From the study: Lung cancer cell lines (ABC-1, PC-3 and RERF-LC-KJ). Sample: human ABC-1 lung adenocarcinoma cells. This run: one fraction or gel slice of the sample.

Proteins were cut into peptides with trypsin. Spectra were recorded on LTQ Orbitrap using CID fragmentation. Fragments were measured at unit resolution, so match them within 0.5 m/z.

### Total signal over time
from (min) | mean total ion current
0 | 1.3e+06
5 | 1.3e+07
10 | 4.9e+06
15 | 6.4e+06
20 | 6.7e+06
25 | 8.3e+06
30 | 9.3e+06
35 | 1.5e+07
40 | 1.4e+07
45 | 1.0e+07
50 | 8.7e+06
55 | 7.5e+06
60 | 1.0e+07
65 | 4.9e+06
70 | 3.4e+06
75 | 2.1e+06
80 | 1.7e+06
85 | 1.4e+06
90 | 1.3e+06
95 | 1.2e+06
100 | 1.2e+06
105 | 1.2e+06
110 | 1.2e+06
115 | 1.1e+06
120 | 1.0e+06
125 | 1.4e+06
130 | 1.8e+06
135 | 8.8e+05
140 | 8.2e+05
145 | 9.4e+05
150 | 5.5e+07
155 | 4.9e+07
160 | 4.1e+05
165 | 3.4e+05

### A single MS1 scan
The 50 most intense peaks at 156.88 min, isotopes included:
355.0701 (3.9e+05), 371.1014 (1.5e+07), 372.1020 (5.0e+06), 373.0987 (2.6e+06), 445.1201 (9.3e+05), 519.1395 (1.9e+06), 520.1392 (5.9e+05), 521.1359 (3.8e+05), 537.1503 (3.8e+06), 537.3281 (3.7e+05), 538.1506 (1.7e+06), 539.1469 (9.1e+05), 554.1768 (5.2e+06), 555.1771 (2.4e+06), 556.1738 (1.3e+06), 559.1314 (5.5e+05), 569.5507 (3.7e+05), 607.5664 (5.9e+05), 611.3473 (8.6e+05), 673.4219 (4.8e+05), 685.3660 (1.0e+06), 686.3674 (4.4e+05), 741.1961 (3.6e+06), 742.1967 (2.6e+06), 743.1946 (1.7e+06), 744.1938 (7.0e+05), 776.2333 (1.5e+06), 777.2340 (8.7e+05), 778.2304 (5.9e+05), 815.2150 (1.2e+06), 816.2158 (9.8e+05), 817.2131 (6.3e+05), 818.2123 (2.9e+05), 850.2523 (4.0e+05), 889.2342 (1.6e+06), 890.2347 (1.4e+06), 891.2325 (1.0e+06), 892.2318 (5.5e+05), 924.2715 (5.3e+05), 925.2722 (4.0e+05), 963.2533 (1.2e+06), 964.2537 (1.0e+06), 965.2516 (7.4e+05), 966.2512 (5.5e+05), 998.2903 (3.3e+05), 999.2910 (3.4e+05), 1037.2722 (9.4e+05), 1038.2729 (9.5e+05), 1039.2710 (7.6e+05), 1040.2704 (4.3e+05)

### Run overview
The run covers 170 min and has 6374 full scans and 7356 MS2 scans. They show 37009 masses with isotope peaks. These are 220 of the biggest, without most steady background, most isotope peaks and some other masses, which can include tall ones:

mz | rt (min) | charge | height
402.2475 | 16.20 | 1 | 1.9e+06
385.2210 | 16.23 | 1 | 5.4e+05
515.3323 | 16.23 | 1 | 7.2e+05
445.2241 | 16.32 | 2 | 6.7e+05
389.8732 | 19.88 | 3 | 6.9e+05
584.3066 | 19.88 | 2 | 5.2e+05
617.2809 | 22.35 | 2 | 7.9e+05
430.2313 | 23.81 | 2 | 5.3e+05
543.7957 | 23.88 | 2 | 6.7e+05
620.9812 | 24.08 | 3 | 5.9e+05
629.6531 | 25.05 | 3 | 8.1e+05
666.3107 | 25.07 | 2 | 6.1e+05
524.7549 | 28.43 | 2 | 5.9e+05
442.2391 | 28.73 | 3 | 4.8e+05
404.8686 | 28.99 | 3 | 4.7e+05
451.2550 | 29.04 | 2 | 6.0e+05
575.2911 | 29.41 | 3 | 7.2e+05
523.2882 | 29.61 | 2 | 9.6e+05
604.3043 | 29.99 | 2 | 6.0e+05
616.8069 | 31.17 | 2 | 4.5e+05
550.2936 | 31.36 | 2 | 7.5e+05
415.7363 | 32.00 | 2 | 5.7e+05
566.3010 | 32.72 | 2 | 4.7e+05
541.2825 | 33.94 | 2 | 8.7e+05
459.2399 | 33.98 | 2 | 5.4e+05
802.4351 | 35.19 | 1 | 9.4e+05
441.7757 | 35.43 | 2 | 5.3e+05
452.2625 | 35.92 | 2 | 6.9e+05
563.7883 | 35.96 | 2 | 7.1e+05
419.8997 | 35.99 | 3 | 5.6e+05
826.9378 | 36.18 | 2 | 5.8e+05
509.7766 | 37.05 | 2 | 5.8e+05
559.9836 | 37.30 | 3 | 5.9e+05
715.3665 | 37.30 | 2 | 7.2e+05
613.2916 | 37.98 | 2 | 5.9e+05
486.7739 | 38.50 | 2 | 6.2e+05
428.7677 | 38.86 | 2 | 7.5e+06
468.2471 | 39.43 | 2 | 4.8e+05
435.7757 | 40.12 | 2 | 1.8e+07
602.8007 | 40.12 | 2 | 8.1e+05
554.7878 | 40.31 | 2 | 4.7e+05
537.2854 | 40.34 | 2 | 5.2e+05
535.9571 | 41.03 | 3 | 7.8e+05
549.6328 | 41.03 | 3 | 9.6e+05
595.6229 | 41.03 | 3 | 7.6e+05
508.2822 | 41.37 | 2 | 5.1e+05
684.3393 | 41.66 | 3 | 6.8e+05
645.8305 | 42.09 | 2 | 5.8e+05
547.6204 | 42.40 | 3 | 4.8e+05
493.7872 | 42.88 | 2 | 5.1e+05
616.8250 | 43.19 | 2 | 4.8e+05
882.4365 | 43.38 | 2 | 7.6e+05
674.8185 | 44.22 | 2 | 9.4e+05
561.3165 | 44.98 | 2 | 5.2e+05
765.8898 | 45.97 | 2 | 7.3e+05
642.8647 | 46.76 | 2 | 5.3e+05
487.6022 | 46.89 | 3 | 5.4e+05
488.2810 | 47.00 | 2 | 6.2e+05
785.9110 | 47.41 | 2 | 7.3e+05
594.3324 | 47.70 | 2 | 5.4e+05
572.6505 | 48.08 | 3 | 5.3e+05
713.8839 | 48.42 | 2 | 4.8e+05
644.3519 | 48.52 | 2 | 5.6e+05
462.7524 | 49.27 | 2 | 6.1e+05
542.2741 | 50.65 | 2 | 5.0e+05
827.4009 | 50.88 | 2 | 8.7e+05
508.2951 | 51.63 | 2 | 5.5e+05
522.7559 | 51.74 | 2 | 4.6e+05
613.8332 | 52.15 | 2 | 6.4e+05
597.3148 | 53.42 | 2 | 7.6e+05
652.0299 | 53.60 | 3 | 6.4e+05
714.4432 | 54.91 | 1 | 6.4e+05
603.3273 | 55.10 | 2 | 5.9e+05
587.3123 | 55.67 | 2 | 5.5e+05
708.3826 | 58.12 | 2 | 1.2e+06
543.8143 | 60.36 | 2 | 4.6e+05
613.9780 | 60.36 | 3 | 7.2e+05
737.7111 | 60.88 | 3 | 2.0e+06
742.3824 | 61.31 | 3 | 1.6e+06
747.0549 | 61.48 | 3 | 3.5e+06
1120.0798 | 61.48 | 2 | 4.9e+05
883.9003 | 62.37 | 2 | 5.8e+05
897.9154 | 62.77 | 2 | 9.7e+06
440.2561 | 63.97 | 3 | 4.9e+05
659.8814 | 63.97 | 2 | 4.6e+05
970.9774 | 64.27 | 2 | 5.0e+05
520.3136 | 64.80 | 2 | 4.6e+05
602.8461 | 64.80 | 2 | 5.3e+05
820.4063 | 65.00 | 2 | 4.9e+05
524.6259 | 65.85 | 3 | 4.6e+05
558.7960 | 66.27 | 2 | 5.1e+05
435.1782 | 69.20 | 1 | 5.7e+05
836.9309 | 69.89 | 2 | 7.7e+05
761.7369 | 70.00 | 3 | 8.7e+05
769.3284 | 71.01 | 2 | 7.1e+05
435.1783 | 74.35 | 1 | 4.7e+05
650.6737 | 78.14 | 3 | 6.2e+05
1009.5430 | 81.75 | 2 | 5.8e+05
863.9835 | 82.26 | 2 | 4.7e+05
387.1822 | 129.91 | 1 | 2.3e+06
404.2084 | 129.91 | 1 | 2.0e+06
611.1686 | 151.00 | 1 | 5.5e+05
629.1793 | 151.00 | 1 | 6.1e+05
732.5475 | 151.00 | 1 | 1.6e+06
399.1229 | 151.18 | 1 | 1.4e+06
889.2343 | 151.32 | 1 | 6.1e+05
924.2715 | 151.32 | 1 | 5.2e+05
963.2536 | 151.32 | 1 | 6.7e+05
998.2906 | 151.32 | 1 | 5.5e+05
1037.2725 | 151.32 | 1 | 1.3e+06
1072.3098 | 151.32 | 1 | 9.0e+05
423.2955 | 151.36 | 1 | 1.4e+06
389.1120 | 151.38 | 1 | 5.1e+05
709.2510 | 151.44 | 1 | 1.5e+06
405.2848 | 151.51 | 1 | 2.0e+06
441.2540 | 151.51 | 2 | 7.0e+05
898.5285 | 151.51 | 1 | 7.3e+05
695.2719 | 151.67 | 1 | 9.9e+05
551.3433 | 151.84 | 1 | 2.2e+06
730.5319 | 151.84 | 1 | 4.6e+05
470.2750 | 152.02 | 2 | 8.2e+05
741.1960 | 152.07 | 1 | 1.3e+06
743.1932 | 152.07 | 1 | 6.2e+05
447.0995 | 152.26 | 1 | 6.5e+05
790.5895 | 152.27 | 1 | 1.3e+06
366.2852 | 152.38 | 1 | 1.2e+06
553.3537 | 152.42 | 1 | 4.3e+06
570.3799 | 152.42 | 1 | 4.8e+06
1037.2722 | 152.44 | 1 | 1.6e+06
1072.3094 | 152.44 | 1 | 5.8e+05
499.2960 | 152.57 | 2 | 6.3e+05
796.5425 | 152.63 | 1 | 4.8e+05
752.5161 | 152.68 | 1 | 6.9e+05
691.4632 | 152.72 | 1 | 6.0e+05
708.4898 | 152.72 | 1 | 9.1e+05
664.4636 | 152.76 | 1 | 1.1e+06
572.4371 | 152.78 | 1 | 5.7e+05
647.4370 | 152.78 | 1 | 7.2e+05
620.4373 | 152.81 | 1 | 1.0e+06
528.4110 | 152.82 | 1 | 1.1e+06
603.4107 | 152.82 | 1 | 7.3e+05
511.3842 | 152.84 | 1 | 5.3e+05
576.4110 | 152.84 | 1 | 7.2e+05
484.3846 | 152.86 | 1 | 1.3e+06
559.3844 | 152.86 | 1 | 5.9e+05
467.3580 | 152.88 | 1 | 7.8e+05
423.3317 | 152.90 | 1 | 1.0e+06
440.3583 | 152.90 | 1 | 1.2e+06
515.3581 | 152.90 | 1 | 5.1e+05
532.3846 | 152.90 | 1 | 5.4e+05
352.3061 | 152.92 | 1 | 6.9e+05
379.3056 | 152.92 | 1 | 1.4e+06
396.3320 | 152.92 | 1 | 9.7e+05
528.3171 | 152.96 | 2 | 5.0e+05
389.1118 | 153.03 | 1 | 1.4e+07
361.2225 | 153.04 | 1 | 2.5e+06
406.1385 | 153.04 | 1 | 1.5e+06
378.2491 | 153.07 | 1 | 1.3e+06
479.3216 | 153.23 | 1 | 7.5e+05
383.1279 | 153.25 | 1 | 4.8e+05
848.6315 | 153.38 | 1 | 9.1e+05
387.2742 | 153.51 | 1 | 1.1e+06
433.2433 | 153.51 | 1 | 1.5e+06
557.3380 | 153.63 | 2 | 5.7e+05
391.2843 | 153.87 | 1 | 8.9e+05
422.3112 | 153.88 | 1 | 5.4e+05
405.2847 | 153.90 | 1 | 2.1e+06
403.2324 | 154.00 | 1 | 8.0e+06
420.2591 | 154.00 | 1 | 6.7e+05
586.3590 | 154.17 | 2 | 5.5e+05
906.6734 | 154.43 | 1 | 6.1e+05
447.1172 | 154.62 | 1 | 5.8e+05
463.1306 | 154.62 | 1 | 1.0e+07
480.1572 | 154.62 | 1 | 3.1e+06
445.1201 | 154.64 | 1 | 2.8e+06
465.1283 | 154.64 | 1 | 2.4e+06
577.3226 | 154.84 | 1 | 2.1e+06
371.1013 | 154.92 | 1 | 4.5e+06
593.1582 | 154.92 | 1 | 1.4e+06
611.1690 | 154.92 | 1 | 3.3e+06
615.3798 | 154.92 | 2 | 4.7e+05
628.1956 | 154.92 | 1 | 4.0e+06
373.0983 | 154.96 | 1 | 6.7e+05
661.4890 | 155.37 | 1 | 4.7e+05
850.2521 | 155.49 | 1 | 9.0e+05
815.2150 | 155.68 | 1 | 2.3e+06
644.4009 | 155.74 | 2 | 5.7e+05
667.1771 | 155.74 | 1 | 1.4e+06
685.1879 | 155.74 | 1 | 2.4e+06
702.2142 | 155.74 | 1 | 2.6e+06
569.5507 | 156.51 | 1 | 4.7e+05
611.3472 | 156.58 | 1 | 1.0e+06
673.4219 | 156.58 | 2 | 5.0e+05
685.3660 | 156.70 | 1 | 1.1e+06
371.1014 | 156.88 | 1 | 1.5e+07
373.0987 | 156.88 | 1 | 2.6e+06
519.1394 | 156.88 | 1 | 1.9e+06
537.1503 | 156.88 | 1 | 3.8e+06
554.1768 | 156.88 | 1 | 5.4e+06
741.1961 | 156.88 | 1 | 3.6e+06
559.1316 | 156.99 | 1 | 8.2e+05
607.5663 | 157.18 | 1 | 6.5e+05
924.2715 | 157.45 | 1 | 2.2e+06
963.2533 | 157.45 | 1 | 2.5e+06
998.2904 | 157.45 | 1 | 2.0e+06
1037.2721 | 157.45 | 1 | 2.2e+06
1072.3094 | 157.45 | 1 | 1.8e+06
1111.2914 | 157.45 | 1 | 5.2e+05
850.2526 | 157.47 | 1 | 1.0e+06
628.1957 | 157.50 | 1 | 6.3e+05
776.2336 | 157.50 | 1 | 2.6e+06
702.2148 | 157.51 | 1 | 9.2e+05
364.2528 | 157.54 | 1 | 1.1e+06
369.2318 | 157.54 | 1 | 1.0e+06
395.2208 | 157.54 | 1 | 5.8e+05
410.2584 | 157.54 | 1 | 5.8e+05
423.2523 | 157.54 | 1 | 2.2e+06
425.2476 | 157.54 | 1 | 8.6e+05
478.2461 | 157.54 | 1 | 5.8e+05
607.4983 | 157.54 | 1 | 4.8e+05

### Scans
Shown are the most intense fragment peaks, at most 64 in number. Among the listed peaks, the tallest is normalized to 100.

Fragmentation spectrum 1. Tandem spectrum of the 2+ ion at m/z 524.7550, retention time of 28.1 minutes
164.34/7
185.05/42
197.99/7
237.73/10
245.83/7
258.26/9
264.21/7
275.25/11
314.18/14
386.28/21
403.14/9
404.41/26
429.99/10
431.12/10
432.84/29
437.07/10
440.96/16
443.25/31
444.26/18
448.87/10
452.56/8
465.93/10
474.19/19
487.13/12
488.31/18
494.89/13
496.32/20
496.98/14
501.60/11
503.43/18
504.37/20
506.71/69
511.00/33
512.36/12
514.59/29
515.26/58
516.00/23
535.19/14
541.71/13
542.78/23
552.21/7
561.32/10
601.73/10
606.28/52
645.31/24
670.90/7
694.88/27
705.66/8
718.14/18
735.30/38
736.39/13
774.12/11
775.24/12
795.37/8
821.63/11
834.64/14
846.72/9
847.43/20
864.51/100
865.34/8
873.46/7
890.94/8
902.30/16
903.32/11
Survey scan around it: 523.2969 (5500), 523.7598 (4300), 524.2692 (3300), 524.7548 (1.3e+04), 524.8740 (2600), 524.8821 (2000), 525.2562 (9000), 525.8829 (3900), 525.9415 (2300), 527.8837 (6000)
Assigned peaks: {"864.51": "y7", "515.26": "prec-H2O++", "606.28": "y5", "185.05": "b2", "735.30": "y6", "443.25": "b4", "432.84": "y7++", "404.41": "y3", "645.31": "b6", "386.28": "y3-H2O", "496.32": "b5-H2O", "902.30": "b8", "535.19": "y4", "314.18": "b3", "736.39": "y6 isotope", "275.25": "y2", "903.32": "b8 isotope", "258.26": "y2-NH3", "865.34": "y7 isotope"}
Best candidate: ALEEAMEQK
Confidence in the match: 99%
Alternative assignments: nothing close

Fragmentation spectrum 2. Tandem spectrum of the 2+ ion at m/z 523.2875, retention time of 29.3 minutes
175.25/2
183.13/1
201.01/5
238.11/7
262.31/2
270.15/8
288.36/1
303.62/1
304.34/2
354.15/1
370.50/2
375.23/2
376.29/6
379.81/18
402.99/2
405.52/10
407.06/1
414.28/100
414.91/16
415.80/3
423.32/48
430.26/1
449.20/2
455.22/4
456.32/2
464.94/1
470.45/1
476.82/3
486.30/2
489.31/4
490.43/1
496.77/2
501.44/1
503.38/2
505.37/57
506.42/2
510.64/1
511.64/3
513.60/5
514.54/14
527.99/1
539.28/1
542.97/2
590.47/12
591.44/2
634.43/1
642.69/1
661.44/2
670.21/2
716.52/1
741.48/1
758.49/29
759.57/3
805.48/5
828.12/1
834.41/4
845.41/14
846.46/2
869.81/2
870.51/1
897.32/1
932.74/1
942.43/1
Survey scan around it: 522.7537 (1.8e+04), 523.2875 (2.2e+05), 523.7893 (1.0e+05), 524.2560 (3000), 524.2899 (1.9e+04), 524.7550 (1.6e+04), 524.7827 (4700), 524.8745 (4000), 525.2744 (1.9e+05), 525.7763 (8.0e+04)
Assigned peaks: {"414.28": "y8-H2O++", "423.32": "y8++", "758.49": "y7", "379.81": "y7++", "845.41": "y8", "514.54": "prec-H2O++", "590.47": "y5", "270.15": "b3-H2O", "376.29": "y3", "201.01": "b2", "489.31": "y4", "759.57": "y7 isotope", "591.44": "y5 isotope", "846.46": "y8 isotope", "490.43": "y4 isotope"}
Best candidate: LSSPATLNSR
Confidence in the match: 99%
Alternative assignments: nothing close

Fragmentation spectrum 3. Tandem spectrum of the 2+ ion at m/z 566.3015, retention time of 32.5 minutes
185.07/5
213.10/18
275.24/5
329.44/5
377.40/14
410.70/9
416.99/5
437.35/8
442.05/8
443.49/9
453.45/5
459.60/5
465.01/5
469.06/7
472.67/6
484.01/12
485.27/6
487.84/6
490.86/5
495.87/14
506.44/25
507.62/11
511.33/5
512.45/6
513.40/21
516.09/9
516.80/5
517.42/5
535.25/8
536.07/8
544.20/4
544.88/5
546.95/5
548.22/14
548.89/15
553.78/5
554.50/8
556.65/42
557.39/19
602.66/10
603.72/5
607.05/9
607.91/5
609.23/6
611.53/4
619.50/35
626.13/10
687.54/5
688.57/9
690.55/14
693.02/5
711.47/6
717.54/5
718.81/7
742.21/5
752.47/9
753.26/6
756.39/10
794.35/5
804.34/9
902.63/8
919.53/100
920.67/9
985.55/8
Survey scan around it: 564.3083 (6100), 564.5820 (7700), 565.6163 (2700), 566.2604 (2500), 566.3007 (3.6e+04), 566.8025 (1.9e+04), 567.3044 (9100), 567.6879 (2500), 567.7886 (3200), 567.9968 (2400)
Assigned peaks: {"919.53": "y8", "619.50": "y5", "506.44": "y4", "513.40": "b5", "557.39": "prec-H2O++", "213.10": "b2", "690.55": "y6", "377.40": "y3", "507.62": "y4 isotope", "920.67": "y8 isotope", "804.34": "y7", "902.63": "y8-NH3", "985.55": "b9"}
Best candidate: VLDNAIETEK
Confidence in the match: 99%
Alternative assignments: nothing close

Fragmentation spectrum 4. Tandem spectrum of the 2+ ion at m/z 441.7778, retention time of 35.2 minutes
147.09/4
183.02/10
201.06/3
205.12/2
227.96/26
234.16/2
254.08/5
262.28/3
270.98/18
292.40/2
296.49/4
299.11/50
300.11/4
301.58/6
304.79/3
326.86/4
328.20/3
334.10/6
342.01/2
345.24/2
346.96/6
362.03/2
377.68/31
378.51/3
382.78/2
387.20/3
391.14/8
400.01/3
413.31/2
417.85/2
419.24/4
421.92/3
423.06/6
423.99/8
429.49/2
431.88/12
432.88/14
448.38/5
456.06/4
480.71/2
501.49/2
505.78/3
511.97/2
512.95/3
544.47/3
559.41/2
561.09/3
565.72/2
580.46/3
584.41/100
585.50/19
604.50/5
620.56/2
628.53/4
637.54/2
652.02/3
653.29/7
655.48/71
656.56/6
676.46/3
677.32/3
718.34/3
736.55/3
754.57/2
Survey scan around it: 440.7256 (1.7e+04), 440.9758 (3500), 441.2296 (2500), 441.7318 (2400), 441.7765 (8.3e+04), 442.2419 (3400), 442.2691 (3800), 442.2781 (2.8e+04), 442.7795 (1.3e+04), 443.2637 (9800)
Assigned peaks: {"584.41": "y5", "655.48": "y6", "299.11": "b4", "377.68": "y7++", "227.96": "b3", "585.50": "y5 isotope", "432.88": "prec-H2O++", "656.56": "y6 isotope", "147.09": "y1", "718.34": "b8-H2O", "754.57": "y7"}
Best candidate: AGVAPLQVK
Confidence in the match: 95%
Alternative assignments: nothing close

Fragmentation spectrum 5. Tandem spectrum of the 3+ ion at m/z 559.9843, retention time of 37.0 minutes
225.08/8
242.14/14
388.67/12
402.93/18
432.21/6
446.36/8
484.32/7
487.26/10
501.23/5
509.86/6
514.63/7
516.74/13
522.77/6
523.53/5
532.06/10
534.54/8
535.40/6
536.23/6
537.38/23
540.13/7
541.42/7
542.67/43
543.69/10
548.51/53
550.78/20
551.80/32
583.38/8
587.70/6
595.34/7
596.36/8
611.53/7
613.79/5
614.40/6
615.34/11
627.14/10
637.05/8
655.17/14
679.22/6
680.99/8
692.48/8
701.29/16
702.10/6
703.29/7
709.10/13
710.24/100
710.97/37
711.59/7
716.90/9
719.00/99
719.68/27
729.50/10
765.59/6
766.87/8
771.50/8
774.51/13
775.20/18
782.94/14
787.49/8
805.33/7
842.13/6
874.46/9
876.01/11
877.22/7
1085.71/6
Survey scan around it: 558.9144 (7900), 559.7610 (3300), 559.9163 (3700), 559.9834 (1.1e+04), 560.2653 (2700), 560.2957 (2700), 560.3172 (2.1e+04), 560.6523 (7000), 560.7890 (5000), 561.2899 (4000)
Assigned peaks: {"719.00": "y13++", "542.67": "y10++", "402.93": "b7++", "782.94": "y14++", "655.17": "y12++", "242.14": "b2", "615.34": "y5", "487.26": "y4", "532.06": "b10++", "874.46": "y8", "716.90": "b13++", "766.87": "b14++", "225.08": "b2-NH3", "446.36": "b8++", "787.49": "y7", "596.36": "b11++", "611.53": "y11++"}
Best candidate: LQQSHPLSATQIQVK
Confidence in the match: 99%
Alternative assignments: nothing close

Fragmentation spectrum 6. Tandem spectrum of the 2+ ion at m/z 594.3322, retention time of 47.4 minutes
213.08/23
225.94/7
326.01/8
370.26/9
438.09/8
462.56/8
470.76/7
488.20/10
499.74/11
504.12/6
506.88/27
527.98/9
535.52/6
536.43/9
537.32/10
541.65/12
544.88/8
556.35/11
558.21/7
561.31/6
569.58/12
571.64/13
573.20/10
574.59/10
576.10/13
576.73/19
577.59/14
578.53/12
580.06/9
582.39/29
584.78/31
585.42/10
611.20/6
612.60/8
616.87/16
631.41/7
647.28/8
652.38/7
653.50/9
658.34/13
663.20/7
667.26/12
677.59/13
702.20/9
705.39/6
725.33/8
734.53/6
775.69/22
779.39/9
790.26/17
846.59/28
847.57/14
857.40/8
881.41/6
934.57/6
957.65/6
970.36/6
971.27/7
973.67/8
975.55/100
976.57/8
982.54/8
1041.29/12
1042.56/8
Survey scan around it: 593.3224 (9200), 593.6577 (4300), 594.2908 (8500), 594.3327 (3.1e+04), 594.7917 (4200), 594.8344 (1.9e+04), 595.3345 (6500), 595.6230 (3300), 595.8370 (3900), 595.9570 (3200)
Assigned peaks: {"975.55": "y9", "846.59": "y8", "213.08": "b2", "847.57": "y8 isotope", "1041.29": "b10", "556.35": "y5-NH3", "488.20": "y9++", "573.20": "y5", "585.42": "prec-H2O++", "702.20": "y6", "976.57": "y9 isotope", "544.88": "y10++", "857.40": "b8", "970.36": "b9"}
Best candidate: VLEGSELELAK
Confidence in the match: 99%
Alternative assignments: nothing close

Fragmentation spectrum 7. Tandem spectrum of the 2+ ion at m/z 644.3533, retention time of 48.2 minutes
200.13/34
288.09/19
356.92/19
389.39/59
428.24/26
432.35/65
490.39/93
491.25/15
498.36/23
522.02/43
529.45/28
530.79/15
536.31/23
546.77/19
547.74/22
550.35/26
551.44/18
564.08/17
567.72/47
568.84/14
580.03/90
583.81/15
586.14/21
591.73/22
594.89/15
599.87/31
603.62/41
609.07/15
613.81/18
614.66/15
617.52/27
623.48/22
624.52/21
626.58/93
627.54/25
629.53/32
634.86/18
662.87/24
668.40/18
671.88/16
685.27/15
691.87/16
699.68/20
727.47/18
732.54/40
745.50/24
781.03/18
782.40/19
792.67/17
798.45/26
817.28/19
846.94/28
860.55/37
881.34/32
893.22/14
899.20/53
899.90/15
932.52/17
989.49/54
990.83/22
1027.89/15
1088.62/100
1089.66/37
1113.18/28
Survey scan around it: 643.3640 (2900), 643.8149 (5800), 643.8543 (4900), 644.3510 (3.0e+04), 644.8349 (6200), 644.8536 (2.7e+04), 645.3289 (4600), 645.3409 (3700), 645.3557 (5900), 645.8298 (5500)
Assigned peaks: {"1088.62": "y9", "490.39": "y4", "389.39": "y3", "989.49": "y8", "603.62": "y5", "732.54": "y6", "1089.66": "y9 isotope", "860.55": "y7", "200.13": "b2", "428.24": "b4", "798.45": "b7", "288.09": "y2", "668.40": "b6-NH3", "491.25": "y4 isotope", "609.07": "y10++", "685.27": "b6"}
Best candidate: AQVEQELTTLR
Confidence in the match: 99%
Alternative assignments: nothing close

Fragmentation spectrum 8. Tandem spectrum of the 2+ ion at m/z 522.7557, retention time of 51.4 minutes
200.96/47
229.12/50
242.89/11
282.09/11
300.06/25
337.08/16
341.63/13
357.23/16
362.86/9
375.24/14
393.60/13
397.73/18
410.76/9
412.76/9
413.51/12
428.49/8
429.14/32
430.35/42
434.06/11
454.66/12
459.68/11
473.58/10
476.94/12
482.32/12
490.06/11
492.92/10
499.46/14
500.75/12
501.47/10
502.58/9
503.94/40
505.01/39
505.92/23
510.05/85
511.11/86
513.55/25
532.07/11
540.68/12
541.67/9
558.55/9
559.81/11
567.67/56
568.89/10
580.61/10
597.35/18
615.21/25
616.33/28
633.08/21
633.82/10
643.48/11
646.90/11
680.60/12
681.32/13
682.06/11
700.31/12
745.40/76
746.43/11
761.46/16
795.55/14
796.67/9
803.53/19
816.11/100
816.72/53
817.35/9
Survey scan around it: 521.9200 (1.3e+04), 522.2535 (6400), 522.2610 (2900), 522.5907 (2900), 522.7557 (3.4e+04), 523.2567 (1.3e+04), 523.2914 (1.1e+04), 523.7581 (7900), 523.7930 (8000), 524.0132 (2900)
Assigned peaks: {"816.11": "y7", "745.40": "y6", "229.12": "b2", "200.96": "a2", "430.35": "y3", "429.14": "b4", "616.33": "y5", "300.06": "b3", "615.21": "b6", "282.09": "b3-H2O", "746.43": "y6 isotope", "501.47": "y4"}
Best candidate: DLAEDAPWK
Confidence in the match: 98%
Alternative assignments: nothing close

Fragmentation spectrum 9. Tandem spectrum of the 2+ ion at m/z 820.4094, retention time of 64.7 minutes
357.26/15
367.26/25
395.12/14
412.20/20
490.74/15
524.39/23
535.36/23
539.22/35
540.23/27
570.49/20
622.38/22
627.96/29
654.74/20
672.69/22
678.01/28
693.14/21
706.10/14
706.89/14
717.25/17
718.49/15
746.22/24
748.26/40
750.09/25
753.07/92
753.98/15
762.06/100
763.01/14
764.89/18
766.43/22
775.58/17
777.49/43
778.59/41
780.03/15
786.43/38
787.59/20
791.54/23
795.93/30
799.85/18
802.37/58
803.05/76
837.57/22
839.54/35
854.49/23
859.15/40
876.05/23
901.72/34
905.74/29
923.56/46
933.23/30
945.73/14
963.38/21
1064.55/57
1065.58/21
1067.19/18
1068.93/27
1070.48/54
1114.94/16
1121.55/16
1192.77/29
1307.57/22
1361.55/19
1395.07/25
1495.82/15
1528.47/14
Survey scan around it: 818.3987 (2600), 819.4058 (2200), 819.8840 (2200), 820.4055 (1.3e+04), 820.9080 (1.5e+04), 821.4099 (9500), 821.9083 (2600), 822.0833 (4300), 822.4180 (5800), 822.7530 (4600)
Assigned peaks: {"762.06": "b14++", "1064.55": "b9", "1070.48": "y10", "923.56": "y9", "786.43": "y8", "1192.77": "b11", "854.49": "b7", "1307.57": "b12", "1065.58": "b9 isotope", "787.59": "y8 isotope", "570.49": "b5", "717.25": "b6", "1121.55": "b10"}
Best candidate: TPEELFHPLGADSQV
Confidence in the match: 99%
Alternative assignments: nothing close

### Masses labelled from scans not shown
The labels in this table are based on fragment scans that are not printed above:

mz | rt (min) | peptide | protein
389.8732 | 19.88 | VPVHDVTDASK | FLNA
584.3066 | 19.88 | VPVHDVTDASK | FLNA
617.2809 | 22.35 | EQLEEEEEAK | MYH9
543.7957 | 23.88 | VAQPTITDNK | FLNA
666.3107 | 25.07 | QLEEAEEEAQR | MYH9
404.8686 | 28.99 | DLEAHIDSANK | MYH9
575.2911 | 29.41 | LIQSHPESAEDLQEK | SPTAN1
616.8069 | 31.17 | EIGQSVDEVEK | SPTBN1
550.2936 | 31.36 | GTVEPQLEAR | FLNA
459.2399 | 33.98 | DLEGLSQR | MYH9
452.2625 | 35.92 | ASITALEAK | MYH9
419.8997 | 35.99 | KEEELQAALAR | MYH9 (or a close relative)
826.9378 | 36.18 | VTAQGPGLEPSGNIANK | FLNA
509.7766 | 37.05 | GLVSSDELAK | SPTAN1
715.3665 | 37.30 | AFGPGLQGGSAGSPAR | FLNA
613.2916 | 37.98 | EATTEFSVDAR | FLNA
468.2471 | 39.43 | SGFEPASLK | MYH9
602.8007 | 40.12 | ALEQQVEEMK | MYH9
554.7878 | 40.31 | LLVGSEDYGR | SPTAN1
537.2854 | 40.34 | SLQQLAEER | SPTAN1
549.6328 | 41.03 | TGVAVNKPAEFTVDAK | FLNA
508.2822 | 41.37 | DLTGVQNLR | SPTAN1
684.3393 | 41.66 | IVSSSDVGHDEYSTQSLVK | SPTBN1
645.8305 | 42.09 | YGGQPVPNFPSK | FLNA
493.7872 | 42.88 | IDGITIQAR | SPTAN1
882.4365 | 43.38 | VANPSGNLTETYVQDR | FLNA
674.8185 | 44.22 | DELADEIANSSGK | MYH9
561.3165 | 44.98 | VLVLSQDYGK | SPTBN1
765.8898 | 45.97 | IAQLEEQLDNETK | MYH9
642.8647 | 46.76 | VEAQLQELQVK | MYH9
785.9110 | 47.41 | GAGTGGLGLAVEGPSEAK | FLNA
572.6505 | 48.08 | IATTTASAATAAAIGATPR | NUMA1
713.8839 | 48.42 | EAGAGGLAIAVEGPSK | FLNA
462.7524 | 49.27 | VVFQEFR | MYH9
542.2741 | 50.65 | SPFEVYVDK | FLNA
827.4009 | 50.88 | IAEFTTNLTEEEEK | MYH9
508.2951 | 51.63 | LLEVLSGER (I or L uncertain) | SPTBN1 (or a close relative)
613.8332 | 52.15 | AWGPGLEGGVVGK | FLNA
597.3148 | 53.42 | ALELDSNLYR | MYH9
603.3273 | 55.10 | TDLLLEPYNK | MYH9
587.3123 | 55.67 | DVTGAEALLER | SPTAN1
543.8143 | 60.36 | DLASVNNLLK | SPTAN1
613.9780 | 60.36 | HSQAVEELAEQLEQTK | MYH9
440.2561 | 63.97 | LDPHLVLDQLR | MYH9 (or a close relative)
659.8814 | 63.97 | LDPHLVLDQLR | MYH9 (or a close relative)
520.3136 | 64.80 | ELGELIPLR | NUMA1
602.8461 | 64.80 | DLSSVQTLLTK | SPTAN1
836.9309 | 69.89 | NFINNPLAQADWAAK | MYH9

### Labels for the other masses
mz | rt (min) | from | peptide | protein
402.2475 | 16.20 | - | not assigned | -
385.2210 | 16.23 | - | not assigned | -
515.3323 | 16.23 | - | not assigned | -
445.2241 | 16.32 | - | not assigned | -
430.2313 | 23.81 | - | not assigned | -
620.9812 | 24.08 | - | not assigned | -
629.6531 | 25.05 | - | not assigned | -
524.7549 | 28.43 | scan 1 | ALEEAMEQK | MYH9
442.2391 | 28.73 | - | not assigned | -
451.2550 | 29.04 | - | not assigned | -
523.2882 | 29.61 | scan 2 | LSSPATLNSR | Trypsin (P00761) of Sus scrofa, a contaminant
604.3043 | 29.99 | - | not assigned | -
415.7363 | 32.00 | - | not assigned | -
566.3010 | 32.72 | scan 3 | VLDNAIETEK | SPTBN1
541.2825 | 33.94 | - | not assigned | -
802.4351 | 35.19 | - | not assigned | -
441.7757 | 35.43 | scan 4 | AGVAPLQVK | FLNA
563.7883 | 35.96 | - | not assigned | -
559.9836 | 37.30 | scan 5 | LQQSHPLSATQIQVK | SPTAN1
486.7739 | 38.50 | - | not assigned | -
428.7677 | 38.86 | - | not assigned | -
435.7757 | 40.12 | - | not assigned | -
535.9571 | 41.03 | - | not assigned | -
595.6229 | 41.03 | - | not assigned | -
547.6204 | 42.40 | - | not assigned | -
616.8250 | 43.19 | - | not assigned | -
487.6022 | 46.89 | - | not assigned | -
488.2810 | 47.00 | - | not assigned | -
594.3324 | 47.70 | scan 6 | VLEGSELELAK | NUMA1
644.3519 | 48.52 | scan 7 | AQVEQELTTLR | PLEC
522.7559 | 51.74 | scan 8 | DLAEDAPWK | FLNB (or a close relative)
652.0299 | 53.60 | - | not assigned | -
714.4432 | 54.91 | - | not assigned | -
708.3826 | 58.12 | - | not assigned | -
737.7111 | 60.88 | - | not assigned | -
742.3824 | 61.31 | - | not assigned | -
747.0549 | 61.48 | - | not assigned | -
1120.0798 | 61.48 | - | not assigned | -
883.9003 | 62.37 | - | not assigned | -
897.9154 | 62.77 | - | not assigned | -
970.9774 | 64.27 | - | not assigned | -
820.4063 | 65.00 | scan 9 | TPEELFHPLGADSQV | SLC2A1
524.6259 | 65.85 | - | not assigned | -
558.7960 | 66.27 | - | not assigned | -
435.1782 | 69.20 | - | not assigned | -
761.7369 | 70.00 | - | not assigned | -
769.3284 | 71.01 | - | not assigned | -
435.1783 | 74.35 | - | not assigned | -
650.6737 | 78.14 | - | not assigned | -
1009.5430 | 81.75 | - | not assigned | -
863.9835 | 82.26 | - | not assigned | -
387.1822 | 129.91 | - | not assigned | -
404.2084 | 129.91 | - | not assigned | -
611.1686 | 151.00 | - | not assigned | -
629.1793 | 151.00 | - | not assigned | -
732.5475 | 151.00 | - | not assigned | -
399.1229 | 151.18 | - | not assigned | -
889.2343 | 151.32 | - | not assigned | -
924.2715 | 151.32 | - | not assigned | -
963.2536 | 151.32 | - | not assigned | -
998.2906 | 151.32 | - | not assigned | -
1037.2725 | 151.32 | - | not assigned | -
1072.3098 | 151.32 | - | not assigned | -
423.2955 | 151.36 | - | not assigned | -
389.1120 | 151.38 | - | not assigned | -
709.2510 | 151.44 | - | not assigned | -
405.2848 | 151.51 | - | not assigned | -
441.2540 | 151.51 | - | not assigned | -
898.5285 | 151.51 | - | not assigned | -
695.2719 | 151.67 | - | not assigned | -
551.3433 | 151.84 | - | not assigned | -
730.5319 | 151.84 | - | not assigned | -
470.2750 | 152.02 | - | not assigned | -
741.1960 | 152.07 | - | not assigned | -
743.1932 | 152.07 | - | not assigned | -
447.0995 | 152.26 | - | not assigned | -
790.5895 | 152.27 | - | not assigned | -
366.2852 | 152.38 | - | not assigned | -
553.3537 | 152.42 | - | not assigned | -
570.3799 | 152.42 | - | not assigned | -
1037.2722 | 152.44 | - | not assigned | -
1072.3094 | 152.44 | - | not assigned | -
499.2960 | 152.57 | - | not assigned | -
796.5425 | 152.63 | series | probably an ethoxylated polymer, in a series with steps of C2H4O | -
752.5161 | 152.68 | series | probably an ethoxylated polymer, in a series with steps of C2H4O | -
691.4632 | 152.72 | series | probably an ethoxylated polymer, in a series with steps of C2H4O | -
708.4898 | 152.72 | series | probably an ethoxylated polymer, in a series with steps of C2H4O | -
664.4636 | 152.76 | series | probably an ethoxylated polymer, in a series with steps of C2H4O | -
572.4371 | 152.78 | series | probably an ethoxylated polymer, in a series with steps of C2H4O | -
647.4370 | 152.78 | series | probably an ethoxylated polymer, in a series with steps of C2H4O | -
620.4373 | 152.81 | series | probably an ethoxylated polymer, in a series with steps of C2H4O | -
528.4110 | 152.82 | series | probably an ethoxylated polymer, in a series with steps of C2H4O | -
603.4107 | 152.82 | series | probably an ethoxylated polymer, in a series with steps of C2H4O | -
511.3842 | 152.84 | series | probably an ethoxylated polymer, in a series with steps of C2H4O | -
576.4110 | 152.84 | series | probably an ethoxylated polymer, in a series with steps of C2H4O | -
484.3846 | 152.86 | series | probably an ethoxylated polymer, in a series with steps of C2H4O | -
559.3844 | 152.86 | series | probably an ethoxylated polymer, in a series with steps of C2H4O | -
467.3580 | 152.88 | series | probably an ethoxylated polymer, in a series with steps of C2H4O | -
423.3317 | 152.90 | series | probably an ethoxylated polymer, in a series with steps of C2H4O | -
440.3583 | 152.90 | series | probably an ethoxylated polymer, in a series with steps of C2H4O | -
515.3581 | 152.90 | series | probably an ethoxylated polymer, in a series with steps of C2H4O | -
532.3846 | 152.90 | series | probably an ethoxylated polymer, in a series with steps of C2H4O | -
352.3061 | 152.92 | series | probably an ethoxylated polymer, in a series with steps of C2H4O | -
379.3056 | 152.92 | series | probably an ethoxylated polymer, in a series with steps of C2H4O | -
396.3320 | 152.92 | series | probably an ethoxylated polymer, in a series with steps of C2H4O | -
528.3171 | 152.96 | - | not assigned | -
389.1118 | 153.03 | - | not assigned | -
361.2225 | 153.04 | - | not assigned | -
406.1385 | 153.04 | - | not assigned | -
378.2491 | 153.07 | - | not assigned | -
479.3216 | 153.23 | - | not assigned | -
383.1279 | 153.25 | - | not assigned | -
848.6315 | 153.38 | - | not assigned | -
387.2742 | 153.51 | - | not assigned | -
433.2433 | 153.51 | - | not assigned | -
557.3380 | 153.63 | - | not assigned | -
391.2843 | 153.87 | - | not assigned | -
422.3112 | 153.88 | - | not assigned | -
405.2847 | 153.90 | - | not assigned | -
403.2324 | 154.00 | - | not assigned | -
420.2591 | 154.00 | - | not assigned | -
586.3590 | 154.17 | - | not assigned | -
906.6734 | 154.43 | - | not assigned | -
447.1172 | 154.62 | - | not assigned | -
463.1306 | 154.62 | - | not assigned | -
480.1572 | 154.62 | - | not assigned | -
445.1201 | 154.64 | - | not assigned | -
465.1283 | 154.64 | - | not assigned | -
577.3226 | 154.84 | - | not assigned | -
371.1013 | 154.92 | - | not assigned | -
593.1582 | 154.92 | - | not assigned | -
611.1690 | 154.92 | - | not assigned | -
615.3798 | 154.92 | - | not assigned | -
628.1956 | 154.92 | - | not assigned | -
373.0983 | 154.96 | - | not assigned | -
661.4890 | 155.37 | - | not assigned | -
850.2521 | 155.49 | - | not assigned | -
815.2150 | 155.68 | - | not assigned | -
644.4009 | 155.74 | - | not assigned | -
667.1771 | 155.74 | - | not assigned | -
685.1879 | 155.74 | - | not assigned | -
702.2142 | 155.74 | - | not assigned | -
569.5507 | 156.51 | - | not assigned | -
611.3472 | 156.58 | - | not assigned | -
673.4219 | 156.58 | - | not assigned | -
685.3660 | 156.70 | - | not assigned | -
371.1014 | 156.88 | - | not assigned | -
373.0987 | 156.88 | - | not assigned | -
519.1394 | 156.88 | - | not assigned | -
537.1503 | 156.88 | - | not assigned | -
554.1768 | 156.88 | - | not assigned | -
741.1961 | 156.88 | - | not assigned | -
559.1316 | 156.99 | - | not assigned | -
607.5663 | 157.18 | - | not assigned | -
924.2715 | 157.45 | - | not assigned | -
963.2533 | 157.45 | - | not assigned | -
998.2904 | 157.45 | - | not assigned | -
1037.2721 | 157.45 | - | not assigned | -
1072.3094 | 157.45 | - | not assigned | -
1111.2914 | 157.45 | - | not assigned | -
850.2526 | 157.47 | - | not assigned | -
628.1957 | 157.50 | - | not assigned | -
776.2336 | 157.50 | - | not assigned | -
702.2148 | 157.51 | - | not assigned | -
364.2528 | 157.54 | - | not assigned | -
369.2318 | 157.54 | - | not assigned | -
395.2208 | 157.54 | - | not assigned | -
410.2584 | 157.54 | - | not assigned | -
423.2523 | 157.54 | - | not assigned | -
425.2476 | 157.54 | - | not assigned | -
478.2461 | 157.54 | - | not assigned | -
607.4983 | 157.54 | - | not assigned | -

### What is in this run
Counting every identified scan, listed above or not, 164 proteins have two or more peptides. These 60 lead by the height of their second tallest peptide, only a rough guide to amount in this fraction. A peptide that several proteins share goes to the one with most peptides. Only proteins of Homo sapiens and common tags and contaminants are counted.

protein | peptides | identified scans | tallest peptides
Trypsin (P00761, Sus scrofa), a common contaminant | 5 | 15 | 1.0e+07 1.6e+06 9.6e+05
Filamin-A (FLNA, P21333) | 70 | 97 | 9.6e+05 9.3e+05 7.6e+05
Myosin-9 (MYH9, P35579) | 73 | 130 | 9.4e+05 8.7e+05 8.1e+05
Spectrin alpha chain, non-erythrocytic 1 (SPTAN1, Q13813) | 100 | 124 | 7.2e+05 5.9e+05 5.8e+05
Spectrin beta chain, non-erythrocytic 1 (SPTBN1, Q01082) | 82 | 116 | 6.8e+05 5.5e+05 5.5e+05
Nuclear mitotic apparatus protein 1 (NUMA1, Q14980) | 74 | 104 | 5.4e+05 5.3e+05 4.6e+05
Filamin-B (FLNB, O75369) | 69 | 84 | 5.1e+05 4.6e+05 4.5e+05
Solute carrier family 2, facilitated glucose transporter member 1 (SLC2A1, P11166) | 5 | 9 | 4.9e+05 4.5e+05 1.0e+05
Plectin (PLEC, Q15149) | 119 | 134 | 5.6e+05 4.0e+05 3.5e+05
Neuroblast differentiation-associated protein AHNAK (AHNAK, Q09666) | 66 | 69 | 4.2e+05 3.9e+05 3.4e+05
Actin, cytoplasmic 2 (ACTG1, P63261) (or a close relative) | 11 | 18 | 3.4e+05 3.2e+05 3.0e+05
Elongation factor 1-alpha 1 (EEF1A1, P68104) (or a close relative) | 6 | 8 | 7.7e+05 3.2e+05 1.8e+05
Protein AHNAK2 (AHNAK2, Q8IVF2) | 28 | 29 | 3.3e+05 3.0e+05 1.3e+05
Eukaryotic translation initiation factor 4 gamma 1 (EIF4G1, Q04637) | 27 | 36 | 3.0e+05 2.9e+05 2.8e+05
Fatty acid synthase (FASN, P49327) | 49 | 57 | 2.9e+05 2.8e+05 2.5e+05
Myoferlin (MYOF, Q9NZM1) | 39 | 45 | 3.8e+05 2.8e+05 2.4e+05
Talin-1 (TLN1, Q9Y490) | 48 | 55 | 2.6e+05 2.3e+05 1.9e+05
Envoplakin (EVPL, Q92817) | 41 | 45 | 2.4e+05 1.7e+05 1.7e+05
Reticulon-4 (RTN4, Q9NQC3) | 2 | 2 | 1.9e+05 1.7e+05
Tight junction protein 1 (TJP1, Q07157) | 37 | 39 | 1.7e+05 1.5e+05 1.5e+05
Desmoplakin (DSP, P15924) | 46 | 47 | 1.5e+05 1.4e+05 1.3e+05
L-lactate dehydrogenase B chain (LDHB, P07195) | 6 | 6 | 1.6e+05 1.4e+05 8.9e+04
Stalled ribosome sensor GCN1 (GCN1, Q92616) | 30 | 32 | 4.2e+05 1.3e+05 9.4e+04
Ribosome-binding protein 1 (RRBP1, Q9P2E9) | 30 | 31 | 1.4e+05 1.2e+05 1.1e+05
Heat shock protein HSP 90-beta (HSP90AB1, P08238) | 12 | 12 | 1.7e+05 1.2e+05 1.1e+05
Nucleoprotein TPR (TPR, P12270) | 40 | 40 | 2.0e+05 1.1e+05 1.0e+05
Sodium-dependent phosphate transport protein 2B (SLC34A2, O95436) | 7 | 7 | 1.2e+05 1.1e+05 8.4e+04
Cytoskeleton-associated protein 5 (CKAP5, Q14008) | 27 | 29 | 1.4e+05 1.0e+05 7.4e+04
U5 small nuclear ribonucleoprotein 200 kDa helicase (SNRNP200, O75643) | 27 | 28 | 1.1e+05 1.0e+05 7.2e+04
Small ubiquitin-related modifier 2 (SUMO2, P61956) | 2 | 2 | 3.3e+05 1.0e+05
Treacle protein (TCOF1, Q13428) | 19 | 19 | 1.2e+05 9.8e+04 6.5e+04
Multifunctional protein CAD (CAD, P27708) | 22 | 22 | 1.3e+05 9.7e+04 8.8e+04
Protein transport protein Sec16A (SEC16A, O15027) | 16 | 16 | 9.6e+04 9.4e+04 9.0e+04
Keratin, type II cytoskeletal 7 (KRT7, P08729) | 12 | 13 | 1.1e+05 9.3e+04 8.3e+04
Ras GTPase-activating-like protein IQGAP1 (IQGAP1, P46940) | 31 | 34 | 1.3e+05 9.2e+04 8.9e+04
Monocarboxylate transporter 4 (SLC16A3, O15427) | 4 | 4 | 9.0e+04 8.6e+04 4.7e+04
STE20-like serine/threonine-protein kinase (SLK, Q9H2G2) | 11 | 11 | 9.4e+04 8.4e+04 5.1e+04
Microtubule-associated protein 4 (MAP4, P27816) | 12 | 12 | 8.2e+04 8.2e+04 6.8e+04
ADP/ATP translocase 2 (SLC25A5, P05141) | 5 | 5 | 1.2e+05 8.2e+04 4.4e+04
Tumor protein p53-inducible protein 11 (TP53I11, O14683) | 2 | 2 | 9.1e+04 8.2e+04
Periplakin (PPL, O60437) | 35 | 35 | 8.2e+04 8.0e+04 8.0e+04
Sodium/potassium-transporting ATPase subunit alpha-1 (ATP1A1, P05023) | 9 | 9 | 1.1e+05 8.0e+04 7.6e+04
Myosin-14 (MYH14, Q7Z406) | 33 | 36 | 1.1e+05 7.7e+04 7.0e+04
Clathrin heavy chain 1 (CLTC, Q00610) | 14 | 16 | 7.8e+04 7.7e+04 6.3e+04
Exophilin-5 (EXPH5, Q8NEV8) | 23 | 23 | 7.9e+04 7.1e+04 6.8e+04
Golgin subfamily A member 4 (GOLGA4, Q13439) | 34 | 34 | 8.2e+04 6.9e+04 6.0e+04
Fibronectin (FN1, P02751) | 13 | 13 | 7.3e+04 6.9e+04 6.8e+04
Afadin (AFDN, P55196) | 13 | 13 | 7.0e+04 6.6e+04 5.2e+04
Beta/gamma crystallin domain-containing protein 1 (CRYBG1, Q9Y4K1) | 11 | 11 | 7.4e+04 6.6e+04 4.4e+04
DNA-dependent protein kinase catalytic subunit (PRKDC, P78527) | 36 | 36 | 6.6e+04 6.5e+04 5.7e+04
L-lactate dehydrogenase A chain (LDHA, P00338) | 4 | 4 | 1.4e+05 6.5e+04 5.3e+04
Amino acid transporter heavy chain SLC3A2 (SLC3A2, P08195) | 4 | 4 | 1.1e+05 6.4e+04 3.8e+04
Very-long-chain enoyl-CoA reductase (TECR, Q9NZ01) | 5 | 6 | 1.3e+05 6.3e+04 3.7e+04
Protein scribble homolog (SCRIB, Q14160) | 13 | 13 | 6.5e+04 6.0e+04 5.9e+04
Sarcoplasmic/endoplasmic reticulum calcium ATPase 2 (ATP2A2, P16615) | 4 | 4 | 7.5e+04 6.0e+04 3.8e+04
Cytoplasmic dynein 1 heavy chain 1 (DYNC1H1, Q14204) | 35 | 35 | 9.2e+04 5.9e+04 5.9e+04
Spectrin beta chain, erythrocytic (SPTB, P11277) | 16 | 18 | 7.9e+04 5.6e+04 4.8e+04
Endoplasmic reticulum chaperone BiP (HSPA5, P11021) | 5 | 6 | 5.9e+04 5.6e+04 3.9e+04
182 kDa tankyrase-1-binding protein (TNKS1BP1, Q9C0C2) | 24 | 25 | 6.5e+04 5.2e+04 4.7e+04
Ubiquitin carboxyl-terminal hydrolase 9X (USP9X, Q93008) | 7 | 7 | 5.6e+04 5.2e+04 3.8e+04